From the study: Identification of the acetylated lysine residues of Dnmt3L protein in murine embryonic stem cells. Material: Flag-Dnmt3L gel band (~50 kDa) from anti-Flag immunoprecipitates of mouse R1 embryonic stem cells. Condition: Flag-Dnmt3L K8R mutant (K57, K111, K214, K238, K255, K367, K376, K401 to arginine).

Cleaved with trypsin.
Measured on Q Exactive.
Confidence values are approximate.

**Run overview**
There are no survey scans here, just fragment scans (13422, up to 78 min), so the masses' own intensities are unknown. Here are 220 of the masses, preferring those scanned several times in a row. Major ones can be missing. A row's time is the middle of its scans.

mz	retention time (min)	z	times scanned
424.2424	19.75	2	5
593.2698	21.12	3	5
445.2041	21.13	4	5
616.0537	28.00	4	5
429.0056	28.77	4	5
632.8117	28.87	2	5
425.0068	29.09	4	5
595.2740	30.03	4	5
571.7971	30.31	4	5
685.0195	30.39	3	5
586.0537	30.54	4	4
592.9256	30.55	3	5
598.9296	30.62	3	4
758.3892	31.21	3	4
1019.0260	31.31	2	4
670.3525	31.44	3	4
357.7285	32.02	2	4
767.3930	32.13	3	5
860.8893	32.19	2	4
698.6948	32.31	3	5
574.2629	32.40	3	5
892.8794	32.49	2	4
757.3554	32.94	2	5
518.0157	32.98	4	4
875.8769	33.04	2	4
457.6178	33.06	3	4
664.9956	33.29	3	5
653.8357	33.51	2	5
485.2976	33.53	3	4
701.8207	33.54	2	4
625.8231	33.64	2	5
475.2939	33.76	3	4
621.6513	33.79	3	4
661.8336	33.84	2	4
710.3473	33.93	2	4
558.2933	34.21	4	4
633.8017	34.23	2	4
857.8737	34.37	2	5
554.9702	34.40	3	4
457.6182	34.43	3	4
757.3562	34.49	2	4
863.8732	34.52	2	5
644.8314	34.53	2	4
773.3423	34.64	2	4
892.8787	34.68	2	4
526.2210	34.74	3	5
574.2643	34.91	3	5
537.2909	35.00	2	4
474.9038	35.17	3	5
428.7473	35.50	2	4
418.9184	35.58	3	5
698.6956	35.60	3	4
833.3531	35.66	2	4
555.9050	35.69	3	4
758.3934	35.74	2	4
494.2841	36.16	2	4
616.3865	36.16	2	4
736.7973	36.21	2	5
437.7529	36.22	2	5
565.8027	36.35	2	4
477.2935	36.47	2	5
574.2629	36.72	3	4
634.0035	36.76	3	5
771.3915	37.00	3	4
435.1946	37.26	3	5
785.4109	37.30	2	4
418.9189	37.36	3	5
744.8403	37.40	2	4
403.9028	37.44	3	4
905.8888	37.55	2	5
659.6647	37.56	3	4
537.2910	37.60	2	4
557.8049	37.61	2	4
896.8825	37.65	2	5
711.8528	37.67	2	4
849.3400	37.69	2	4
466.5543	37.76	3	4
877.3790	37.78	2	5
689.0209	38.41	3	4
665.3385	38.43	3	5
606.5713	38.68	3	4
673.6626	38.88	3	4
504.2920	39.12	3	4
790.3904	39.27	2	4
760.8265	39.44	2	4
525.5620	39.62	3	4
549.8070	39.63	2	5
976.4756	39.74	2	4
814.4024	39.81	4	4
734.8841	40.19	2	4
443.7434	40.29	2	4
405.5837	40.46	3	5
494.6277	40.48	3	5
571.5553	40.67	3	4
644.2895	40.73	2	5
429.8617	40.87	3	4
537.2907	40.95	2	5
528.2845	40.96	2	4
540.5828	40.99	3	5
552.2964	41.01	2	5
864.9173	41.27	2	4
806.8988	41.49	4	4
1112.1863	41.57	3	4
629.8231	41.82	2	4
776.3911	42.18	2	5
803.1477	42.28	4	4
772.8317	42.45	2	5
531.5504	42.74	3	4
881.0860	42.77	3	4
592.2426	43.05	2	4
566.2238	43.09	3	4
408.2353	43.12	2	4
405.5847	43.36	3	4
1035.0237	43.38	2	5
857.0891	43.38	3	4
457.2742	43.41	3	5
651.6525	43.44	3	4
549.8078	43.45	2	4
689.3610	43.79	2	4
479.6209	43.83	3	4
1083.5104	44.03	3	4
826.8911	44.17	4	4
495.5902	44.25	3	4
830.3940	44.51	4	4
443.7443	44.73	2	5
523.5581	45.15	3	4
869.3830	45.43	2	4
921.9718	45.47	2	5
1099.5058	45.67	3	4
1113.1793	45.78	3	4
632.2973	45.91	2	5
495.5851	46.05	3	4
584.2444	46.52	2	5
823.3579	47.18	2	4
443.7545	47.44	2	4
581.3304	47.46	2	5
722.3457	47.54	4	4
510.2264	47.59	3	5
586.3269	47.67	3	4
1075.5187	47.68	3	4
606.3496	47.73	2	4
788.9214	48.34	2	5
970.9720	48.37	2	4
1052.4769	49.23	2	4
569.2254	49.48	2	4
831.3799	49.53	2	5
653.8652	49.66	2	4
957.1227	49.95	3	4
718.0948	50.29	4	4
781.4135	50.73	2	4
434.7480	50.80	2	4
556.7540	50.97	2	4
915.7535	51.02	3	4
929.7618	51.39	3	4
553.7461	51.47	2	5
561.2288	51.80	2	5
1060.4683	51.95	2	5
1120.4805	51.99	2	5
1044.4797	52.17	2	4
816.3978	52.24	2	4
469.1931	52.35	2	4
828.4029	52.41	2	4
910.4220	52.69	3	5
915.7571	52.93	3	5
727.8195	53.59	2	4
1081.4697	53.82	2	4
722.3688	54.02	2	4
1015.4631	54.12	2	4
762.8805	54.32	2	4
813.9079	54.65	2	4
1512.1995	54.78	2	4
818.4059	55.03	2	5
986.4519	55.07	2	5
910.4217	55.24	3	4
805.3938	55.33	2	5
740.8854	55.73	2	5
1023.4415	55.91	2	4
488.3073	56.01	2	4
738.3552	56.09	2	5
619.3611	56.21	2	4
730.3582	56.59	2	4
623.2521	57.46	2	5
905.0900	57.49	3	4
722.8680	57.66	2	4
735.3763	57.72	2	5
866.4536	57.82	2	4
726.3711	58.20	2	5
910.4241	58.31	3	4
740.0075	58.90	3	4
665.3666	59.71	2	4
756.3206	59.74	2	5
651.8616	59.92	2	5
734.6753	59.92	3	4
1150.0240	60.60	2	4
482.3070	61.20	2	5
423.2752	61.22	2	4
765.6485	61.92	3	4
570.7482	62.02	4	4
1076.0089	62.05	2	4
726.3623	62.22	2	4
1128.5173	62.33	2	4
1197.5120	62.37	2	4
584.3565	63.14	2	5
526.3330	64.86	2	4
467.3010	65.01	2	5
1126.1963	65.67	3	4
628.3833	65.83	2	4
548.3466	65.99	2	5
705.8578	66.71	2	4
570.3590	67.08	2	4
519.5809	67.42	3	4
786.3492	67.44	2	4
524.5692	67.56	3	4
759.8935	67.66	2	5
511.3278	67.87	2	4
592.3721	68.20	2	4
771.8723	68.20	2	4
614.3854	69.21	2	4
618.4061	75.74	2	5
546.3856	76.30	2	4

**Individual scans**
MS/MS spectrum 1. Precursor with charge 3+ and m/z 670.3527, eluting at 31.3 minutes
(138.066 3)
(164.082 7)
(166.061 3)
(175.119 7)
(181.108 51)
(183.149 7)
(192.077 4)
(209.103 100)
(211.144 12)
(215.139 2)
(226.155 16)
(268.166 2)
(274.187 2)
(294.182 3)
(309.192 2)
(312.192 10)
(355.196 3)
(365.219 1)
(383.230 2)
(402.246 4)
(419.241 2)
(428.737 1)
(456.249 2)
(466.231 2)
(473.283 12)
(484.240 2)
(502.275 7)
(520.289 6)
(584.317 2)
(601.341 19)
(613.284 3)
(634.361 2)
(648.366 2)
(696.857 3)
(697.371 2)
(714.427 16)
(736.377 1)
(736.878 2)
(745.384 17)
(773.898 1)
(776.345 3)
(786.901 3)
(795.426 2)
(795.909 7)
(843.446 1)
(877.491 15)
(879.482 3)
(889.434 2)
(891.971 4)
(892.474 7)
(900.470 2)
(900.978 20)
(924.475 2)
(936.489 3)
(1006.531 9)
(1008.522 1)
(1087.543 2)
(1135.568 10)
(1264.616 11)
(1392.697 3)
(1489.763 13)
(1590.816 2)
Assignment: HAPLTPKEEEYLQAQVR - 99%
Source protein: DNA (cytosine-5)-methyltransferase 3-like (Dnmt3l, Q9CWR8)
Fragment matches: y1 at 175.12; a2 at 181.11; internal-PL-CO at 183.15; b2 at 209.10; internal-PL at 211.14; internal-LT at 215.14; internal-PK at 226.16; y2 at 274.19; internal-PLT-H2O at 294.18; internal-PLT at 312.19; internal-PKE at 355.20; internal-APLT at 383.23; y3 at 402.25; b4 at 419.24; b8-H2O(2+) at 428.74; y4 at 473.28; internal-PKEE at 484.24; b5-H2O at 502.28; b5 at 520.29; y5-NH3 at 584.32; y5 at 601.34; internal-PKEEE at 613.28; y11(2+) at 696.86; y6 at 714.43; y12-H2O(2+) at 736.38; y12-NH3(2+) at 736.88; y12(2+) at 745.38; internal-PKEEEY at 776.35; y13-H2O(2+) at 786.90; y13(2+) at 795.91; y14-H2O(2+) at 843.45; y7 at 877.49; y15-H2O(2+) at 891.97; y15-H2O(2+) M+1 at 892.47; y15(2+) at 900.98; y16(2+) at 936.49; y8 at 1006.53; y9 at 1135.57; y10 at 1264.62; y12 at 1489.76; y13 at 1590.82

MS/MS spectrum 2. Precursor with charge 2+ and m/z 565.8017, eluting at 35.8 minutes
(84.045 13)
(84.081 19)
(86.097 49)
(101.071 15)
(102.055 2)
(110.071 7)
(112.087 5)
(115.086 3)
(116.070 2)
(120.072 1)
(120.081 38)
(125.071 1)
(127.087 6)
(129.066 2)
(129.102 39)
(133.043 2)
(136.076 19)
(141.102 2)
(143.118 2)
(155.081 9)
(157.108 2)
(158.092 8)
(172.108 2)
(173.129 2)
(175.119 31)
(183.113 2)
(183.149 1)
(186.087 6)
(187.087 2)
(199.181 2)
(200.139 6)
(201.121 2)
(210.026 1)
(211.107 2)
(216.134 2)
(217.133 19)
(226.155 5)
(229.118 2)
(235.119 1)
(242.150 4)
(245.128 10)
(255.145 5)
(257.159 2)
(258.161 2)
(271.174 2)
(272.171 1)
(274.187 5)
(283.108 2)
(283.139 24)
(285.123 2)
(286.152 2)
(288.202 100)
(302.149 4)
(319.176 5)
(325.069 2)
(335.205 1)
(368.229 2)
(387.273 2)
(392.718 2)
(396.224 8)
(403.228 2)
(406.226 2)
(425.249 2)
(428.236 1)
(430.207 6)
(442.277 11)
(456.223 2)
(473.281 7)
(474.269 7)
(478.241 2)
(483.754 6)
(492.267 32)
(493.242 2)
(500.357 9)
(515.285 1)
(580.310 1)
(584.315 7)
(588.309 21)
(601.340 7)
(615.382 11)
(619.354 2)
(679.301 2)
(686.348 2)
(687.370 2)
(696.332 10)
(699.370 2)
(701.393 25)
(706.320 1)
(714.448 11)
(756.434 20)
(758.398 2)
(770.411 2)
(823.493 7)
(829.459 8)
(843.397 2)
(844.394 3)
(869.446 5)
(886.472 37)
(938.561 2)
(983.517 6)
Assignment: FPGQLNADLR - 99%
Source protein: Tubulin beta-5 chain (Tubb5, P99024) (or a close relative)
Fragment matches: immonium Q-NH3 at 84.05; immonium L/I at 86.10; immonium Q at 101.07; immonium R-NH3 at 112.09; immonium F at 120.08; internal-PG-CO at 127.09; internal-PG at 155.08; y1-H2O at 157.11; y1-NH3 at 158.09; y1 at 175.12; internal-GQ at 186.09; internal-DL-CO at 201.12; a2 at 217.13; internal-DL at 229.12; internal-QL at 242.15; b2 at 245.13; y2-NH3 at 271.17; internal-PGQ at 283.14; y2 at 288.20; b3 at 302.15; internal-PGQL at 396.22; y3 at 403.23; y7-H2O(2+) at 406.23; b4 at 430.21; y4 at 474.27; y9-NH3(2+) at 483.75; y9(2+) at 492.27; y5 at 588.31; y6 at 701.39; b8 at 843.40; y8-NH3 at 869.45; y8 at 886.47; y9 at 983.52

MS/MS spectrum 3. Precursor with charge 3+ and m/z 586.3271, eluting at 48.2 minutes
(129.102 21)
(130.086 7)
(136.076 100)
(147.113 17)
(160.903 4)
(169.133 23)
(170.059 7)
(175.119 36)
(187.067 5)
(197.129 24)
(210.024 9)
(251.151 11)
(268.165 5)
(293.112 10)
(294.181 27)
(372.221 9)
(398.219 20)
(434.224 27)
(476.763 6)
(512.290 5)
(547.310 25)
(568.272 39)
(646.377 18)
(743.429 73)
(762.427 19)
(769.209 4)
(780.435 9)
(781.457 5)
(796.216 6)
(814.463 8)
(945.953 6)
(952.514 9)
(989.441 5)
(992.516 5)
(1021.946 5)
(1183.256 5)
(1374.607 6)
Assignment: IHFPLATYAPVISAEK - 99%
Source protein: Tubulin alpha-1B chain (Tuba1b, P05213) (or a close relative)
Fragment matches: y1-H2O at 129.10; y1-NH3 at 130.09; immonium Y at 136.08; y1 at 147.11; internal-PV-CO at 169.13; internal-PV at 197.13; b2 at 251.15; internal-APV at 268.17; y7(2+) at 372.22; b3 at 398.22; y4 at 434.22; y5 at 547.31; y6 at 646.38; y7 at 743.43; b7-H2O at 762.43; b7 at 780.44; y8 at 814.46

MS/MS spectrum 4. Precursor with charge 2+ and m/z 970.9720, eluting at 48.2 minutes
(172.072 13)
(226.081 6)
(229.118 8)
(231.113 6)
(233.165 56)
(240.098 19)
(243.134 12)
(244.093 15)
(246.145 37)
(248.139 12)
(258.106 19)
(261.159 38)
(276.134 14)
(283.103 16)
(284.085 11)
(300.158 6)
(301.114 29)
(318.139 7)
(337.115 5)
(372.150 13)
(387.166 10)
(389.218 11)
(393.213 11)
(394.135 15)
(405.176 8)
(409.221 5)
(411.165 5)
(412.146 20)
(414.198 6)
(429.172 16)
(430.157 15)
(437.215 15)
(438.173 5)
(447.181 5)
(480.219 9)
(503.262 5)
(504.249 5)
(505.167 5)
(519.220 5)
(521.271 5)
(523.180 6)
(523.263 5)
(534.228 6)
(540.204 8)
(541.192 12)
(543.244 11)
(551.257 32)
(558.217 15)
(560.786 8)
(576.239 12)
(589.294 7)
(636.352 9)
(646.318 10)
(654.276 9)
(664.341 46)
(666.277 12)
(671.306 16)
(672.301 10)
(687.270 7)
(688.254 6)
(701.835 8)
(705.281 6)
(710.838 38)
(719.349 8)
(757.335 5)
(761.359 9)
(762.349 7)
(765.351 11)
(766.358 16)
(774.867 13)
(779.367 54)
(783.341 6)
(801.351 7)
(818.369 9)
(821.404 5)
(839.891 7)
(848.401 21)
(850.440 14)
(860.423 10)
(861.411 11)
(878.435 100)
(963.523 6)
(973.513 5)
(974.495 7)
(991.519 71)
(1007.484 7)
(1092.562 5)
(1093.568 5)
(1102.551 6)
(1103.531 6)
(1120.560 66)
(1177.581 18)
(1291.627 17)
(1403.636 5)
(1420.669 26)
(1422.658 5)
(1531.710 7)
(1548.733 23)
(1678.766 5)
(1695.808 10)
Assignment: LGEHNIDVLEGNEQFIN - 99%
Source protein: Trypsin (P00761, Sus scrofa), a common contaminant
Fragment matches: internal-GN at 172.07; internal-NE-H2O at 226.08; y2-NH3 at 229.12; internal-FI-CO at 233.17; internal-EQ-H2O at 240.10; internal-LE at 243.13; internal-NE at 244.09; y2 at 246.15; internal-QF-CO at 248.14; internal-EQ at 258.11; internal-FI at 261.16; internal-QF at 276.13; internal-EGN-H2O at 283.10; b3 at 300.16; internal-EGN at 301.11; internal-NEQ at 372.15; internal-EQF-H2O at 387.17; internal-QFI at 389.22; y3 at 393.21; internal-EQF at 405.18; a4 at 409.22; internal-LEGN at 414.20; internal-GNEQ at 429.17; internal-EGNE at 430.16; b4 at 437.22; internal-GEHN at 438.17; internal-HNID at 480.22; y4-H2O at 503.26; y4-NH3 at 504.25; internal-NEQF at 519.22; y4 at 521.27; a5 at 523.26; b5-NH3 at 534.23; b5 at 551.26; b10(2+) at 560.79; b11(2+) at 589.29; b12(2+) at 646.32; b6 at 664.34; b13-H2O(2+) at 701.84; b13(2+) at 710.84; b7-H2O at 761.36; b14-NH3(2+) at 766.36; b14(2+) at 774.87; b7 at 779.37; y14(2+) at 821.40; b15-NH3(2+) at 839.89; b15(2+) at 848.40; a8 at 850.44; b8-H2O at 860.42; b8-NH3 at 861.41; b8 at 878.44; a9 at 963.52; b9-H2O at 973.51; b9-NH3 at 974.50; b9 at 991.52; a10 at 1092.56; a10 M+1 at 1093.57; b10-H2O at 1102.55; b10-NH3 at 1103.53; b10 at 1120.56; b11 at 1177.58; b12 at 1291.63; b13-NH3 at 1403.64; b13 at 1420.67; b14-NH3 at 1531.71; b14 at 1548.73; b15-NH3 at 1678.77; b15 at 1695.81

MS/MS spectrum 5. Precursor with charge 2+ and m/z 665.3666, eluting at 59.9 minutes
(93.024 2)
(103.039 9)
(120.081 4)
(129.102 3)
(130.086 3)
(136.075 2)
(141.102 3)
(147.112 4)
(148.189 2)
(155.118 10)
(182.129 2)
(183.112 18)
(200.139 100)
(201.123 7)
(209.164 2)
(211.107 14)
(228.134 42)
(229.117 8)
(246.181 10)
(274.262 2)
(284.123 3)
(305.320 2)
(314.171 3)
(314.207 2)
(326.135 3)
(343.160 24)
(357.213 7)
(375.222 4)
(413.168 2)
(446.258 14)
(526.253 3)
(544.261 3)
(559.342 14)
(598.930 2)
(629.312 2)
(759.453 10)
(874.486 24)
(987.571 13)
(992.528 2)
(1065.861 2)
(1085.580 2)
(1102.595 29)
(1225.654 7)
Assignment: NLDLDSIIAEVK - 99%
Source protein: Keratin, type II cytoskeletal 2 epidermal (KRT2, P35908, Homo sapiens) (or a close relative), a common contaminant
Fragment matches: y1-H2O at 129.10; y1-NH3 at 130.09; y1 at 147.11; internal-SI-H2O at 183.11; a2 at 200.14; internal-SI at 201.12; b2-NH3 at 211.11; b2 at 228.13; internal-LD at 229.12; y2 at 246.18; internal-IAE at 314.17; internal-SII at 314.21; b3-NH3 at 326.14; b3 at 343.16; y3-H2O at 357.21; y3 at 375.22; y4 at 446.26; y5 at 559.34; y7 at 759.45; y8 at 874.49; y9 at 987.57; y10-NH3 at 1085.58; y10 at 1102.60

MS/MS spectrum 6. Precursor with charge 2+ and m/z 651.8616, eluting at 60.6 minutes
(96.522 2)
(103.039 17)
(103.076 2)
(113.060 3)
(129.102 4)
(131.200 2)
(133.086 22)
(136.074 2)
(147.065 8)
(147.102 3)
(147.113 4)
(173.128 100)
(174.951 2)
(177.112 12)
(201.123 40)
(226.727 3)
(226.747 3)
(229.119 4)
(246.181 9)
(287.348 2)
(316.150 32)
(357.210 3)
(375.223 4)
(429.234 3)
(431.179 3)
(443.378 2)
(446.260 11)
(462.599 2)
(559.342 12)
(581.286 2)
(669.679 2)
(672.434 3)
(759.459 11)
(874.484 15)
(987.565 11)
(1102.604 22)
Assignment: SLDLDSIIAEVK - 99%
Source protein: Keratin, type II cytoskeletal 1 (KRT1, P04264, Homo sapiens) (or a close relative), a common contaminant
Fragment matches: y1-H2O at 129.10; y1 at 147.11; a2 at 173.13; b2 at 201.12; internal-LD at 229.12; y2 at 246.18; b3 at 316.15; y3-H2O at 357.21; y3 at 375.22; b4 at 429.23; internal-DLDS at 431.18; y4 at 446.26; y5 at 559.34; y6 at 672.43; y7 at 759.46; y8 at 874.48; y9 at 987.57; y10 at 1102.60

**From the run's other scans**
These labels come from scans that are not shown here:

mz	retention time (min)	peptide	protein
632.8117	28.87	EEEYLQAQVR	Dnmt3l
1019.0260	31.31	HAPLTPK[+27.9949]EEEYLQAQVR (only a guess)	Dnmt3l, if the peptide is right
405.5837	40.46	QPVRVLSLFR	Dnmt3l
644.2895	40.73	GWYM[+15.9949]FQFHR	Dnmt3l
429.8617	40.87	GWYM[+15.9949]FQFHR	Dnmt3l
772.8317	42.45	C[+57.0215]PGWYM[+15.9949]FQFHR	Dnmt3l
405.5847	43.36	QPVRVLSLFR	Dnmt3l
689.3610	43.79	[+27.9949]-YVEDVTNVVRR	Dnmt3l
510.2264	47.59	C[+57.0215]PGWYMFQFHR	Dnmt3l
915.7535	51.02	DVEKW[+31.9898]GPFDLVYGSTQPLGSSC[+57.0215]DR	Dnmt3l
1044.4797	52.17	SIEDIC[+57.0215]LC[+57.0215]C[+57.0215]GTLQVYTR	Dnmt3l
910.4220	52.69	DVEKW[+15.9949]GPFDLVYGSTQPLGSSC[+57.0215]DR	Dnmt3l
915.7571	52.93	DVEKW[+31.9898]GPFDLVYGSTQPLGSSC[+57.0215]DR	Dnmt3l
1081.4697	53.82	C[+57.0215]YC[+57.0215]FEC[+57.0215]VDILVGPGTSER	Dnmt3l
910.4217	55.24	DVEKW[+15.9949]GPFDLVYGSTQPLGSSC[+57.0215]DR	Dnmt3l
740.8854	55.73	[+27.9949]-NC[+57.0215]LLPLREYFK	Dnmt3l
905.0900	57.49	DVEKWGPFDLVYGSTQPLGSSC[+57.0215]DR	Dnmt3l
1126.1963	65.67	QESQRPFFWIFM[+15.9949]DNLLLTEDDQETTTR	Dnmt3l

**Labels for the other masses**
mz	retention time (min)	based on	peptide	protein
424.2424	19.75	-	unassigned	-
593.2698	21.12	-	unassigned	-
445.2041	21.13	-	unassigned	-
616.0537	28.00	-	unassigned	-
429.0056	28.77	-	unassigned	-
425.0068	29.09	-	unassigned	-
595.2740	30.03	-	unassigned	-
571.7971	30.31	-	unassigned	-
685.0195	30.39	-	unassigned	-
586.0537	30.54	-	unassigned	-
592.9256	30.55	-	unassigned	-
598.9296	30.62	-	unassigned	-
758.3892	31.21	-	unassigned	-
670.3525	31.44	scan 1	HAPLTPKEEEYLQAQVR	Dnmt3l
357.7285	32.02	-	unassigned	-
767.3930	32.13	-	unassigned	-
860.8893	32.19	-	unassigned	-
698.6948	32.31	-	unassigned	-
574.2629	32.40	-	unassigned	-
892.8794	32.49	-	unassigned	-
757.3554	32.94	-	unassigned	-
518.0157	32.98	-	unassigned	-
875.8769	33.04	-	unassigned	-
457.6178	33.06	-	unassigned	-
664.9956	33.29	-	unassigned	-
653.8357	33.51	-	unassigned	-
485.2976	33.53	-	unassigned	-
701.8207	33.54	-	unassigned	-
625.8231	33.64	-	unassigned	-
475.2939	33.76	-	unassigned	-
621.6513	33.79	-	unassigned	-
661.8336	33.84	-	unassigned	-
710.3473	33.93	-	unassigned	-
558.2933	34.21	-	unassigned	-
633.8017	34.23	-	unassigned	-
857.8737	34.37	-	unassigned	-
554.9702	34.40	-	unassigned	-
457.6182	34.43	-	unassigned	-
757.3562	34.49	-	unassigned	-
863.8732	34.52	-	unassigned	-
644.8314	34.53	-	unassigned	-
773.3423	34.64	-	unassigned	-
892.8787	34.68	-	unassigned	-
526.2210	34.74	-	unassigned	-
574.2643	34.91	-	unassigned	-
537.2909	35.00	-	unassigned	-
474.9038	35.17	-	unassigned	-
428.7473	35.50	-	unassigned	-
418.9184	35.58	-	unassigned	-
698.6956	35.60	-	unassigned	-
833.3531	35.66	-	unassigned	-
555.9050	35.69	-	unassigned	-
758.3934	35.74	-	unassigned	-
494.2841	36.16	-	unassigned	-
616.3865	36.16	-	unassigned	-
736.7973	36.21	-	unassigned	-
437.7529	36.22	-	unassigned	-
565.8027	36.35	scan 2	FPGQLNADLR	Tubb5 (or a close relative)
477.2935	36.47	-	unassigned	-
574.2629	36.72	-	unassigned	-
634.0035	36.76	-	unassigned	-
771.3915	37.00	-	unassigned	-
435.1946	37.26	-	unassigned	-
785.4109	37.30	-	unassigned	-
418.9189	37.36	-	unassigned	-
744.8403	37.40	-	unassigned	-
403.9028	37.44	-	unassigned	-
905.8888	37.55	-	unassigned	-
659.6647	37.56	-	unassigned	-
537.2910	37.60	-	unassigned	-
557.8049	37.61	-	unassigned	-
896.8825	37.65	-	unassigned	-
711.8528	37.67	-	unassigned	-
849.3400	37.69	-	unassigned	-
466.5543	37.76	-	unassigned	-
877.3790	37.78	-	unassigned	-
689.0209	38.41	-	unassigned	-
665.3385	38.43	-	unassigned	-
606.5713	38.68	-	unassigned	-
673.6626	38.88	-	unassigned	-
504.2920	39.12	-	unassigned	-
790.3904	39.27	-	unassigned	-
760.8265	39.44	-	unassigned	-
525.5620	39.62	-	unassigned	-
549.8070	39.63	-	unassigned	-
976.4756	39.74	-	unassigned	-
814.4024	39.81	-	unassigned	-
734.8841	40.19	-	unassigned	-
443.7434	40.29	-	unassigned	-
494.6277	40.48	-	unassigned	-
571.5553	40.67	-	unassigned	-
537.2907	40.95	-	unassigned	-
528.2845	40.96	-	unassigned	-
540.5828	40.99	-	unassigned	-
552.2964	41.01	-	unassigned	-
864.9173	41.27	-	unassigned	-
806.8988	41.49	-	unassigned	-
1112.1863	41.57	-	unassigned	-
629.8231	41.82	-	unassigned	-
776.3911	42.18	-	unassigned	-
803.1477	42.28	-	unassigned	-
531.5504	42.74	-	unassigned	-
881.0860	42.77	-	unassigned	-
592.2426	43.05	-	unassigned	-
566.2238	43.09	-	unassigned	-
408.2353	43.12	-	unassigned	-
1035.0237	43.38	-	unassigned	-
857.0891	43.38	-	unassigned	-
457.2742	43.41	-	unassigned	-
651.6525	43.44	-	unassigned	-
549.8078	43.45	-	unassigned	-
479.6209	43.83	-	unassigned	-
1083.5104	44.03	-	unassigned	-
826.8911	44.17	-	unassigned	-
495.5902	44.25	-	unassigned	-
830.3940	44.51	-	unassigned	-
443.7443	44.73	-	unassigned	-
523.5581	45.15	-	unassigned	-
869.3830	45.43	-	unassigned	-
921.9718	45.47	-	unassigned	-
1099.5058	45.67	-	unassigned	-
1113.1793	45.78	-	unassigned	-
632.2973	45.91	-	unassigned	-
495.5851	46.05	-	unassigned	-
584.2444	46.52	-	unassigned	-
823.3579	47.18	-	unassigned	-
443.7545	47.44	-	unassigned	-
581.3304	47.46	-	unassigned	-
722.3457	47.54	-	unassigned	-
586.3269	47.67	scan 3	IHFPLATYAPVISAEK	Tuba1b (or a close relative)
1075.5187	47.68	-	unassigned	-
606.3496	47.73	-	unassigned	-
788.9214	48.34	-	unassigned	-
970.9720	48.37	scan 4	LGEHNIDVLEGNEQFIN	Trypsin (P00761) of Sus scrofa, a contaminant
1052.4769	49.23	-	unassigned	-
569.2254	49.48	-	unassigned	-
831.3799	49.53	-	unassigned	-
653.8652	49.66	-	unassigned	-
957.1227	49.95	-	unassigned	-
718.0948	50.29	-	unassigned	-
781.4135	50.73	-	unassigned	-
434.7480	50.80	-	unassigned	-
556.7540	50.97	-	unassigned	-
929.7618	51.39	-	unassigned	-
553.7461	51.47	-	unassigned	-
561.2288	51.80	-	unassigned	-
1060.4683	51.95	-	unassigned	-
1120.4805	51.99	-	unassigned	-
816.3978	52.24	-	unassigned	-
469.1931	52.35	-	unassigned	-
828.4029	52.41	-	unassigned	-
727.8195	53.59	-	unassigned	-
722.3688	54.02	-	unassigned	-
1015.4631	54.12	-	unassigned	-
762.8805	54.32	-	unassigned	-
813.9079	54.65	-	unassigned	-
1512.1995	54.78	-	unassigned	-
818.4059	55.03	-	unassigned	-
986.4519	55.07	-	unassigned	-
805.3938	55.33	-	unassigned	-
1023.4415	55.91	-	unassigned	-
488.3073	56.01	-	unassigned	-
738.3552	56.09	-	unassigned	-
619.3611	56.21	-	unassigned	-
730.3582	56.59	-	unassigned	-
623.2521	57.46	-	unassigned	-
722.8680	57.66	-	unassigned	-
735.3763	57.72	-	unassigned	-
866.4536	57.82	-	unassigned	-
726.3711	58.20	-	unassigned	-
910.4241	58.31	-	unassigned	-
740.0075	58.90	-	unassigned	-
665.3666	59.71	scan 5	NLDLDSIIAEVK	KRT2 of Homo sapiens (or a close relative), a contaminant
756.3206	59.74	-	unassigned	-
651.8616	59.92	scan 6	SLDLDSIIAEVK	KRT1 of Homo sapiens (or a close relative), a contaminant
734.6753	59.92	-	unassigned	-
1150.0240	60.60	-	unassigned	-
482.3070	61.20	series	probably an ethoxylated polymer, in a series 44.026 Da apart in neutral mass	-
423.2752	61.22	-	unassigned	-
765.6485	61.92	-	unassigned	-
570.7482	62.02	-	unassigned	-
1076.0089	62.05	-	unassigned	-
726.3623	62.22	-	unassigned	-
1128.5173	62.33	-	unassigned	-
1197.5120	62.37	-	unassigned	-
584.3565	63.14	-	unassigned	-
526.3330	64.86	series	probably an ethoxylated polymer, in a series 44.026 Da apart in neutral mass	-
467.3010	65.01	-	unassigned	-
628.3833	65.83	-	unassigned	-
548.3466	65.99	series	probably an ethoxylated polymer, in a series 44.026 Da apart in neutral mass	-
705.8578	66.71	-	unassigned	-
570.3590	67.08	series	probably an ethoxylated polymer, in a series 44.026 Da apart in neutral mass	-
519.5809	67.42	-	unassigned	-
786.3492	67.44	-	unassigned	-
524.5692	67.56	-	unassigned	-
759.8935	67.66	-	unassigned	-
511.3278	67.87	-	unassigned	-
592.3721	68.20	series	probably an ethoxylated polymer, in a series 44.026 Da apart in neutral mass	-
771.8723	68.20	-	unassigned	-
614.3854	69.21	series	probably an ethoxylated polymer, in a series 44.026 Da apart in neutral mass	-
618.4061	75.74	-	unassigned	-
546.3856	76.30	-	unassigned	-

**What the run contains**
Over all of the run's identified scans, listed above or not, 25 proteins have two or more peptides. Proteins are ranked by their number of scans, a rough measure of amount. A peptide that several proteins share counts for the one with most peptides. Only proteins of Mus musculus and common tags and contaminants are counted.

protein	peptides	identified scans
DNA (cytosine-5)-methyltransferase 3-like (Dnmt3l, Q9CWR8)	82	648
Albumin (ALB, P02768, Homo sapiens), a common contaminant	21	59
Keratin, type II cytoskeletal 1 (KRT1, P04264, Homo sapiens), a common contaminant	20	41
Tubulin beta-5 chain (Tubb5, P99024)	14	27
Keratin, type I cytoskeletal 9 (KRT9, P35527, Homo sapiens), a common contaminant	14	24
Keratin, type I cytoskeletal 10 (KRT10, P13645, Homo sapiens), a common contaminant	14	24
Keratin, type II cytoskeletal 2 epidermal (KRT2, P35908, Homo sapiens), a common contaminant	13	23
Tubulin alpha-1B chain (Tuba1b, P05213) (or a close relative)	10	18
Albumin (ALB, P02769, Bos taurus), a common contaminant	10	16
Anti-lox-1 15C4 light chain (A0A097PUG4)	5	13
Trypsin (P00761, Sus scrofa), a common contaminant	4	11
Serine/threonine-protein kinase 38 (Stk38, Q91VJ4)	7	9
Heat shock 70 kDa protein 1A (Hspa1a, Q61696) (or a close relative)	6	7
T-complex protein 1 subunit delta (Cct4, P80315)	4	5
RuvB-like 1 (Ruvbl1, P60122)	4	4
Anti-H5N1 hemagglutinin monoclonal anitbody H5M9 heavy chain (U5LP42)	2	4
T-complex protein 1 subunit beta (Cct2, P80314)	3	3
Keratin, type I cytoskeletal 16 (KRT16, P08779, Homo sapiens), a common contaminant	3	3
Alpha-2-HS-glycoprotein (AHSG, P12763, Bos taurus), a common contaminant	2	3
Anti-dectin-1 15E2 heavy chain (A0A097PUH2)	2	3
Tubulin beta-4B chain (Tubb4b, P68372)	2	2
T-complex protein 1 subunit eta (Cct7, P80313)	2	2
Vimentin (Vim, P20152)	2	2
Hemoglobin subunit epsilon-Y2 (Hbb-y, P02104)	2	2
Keratin, type II cytoskeletal 5 (KRT5, P13647, Homo sapiens), a common contaminant	2	2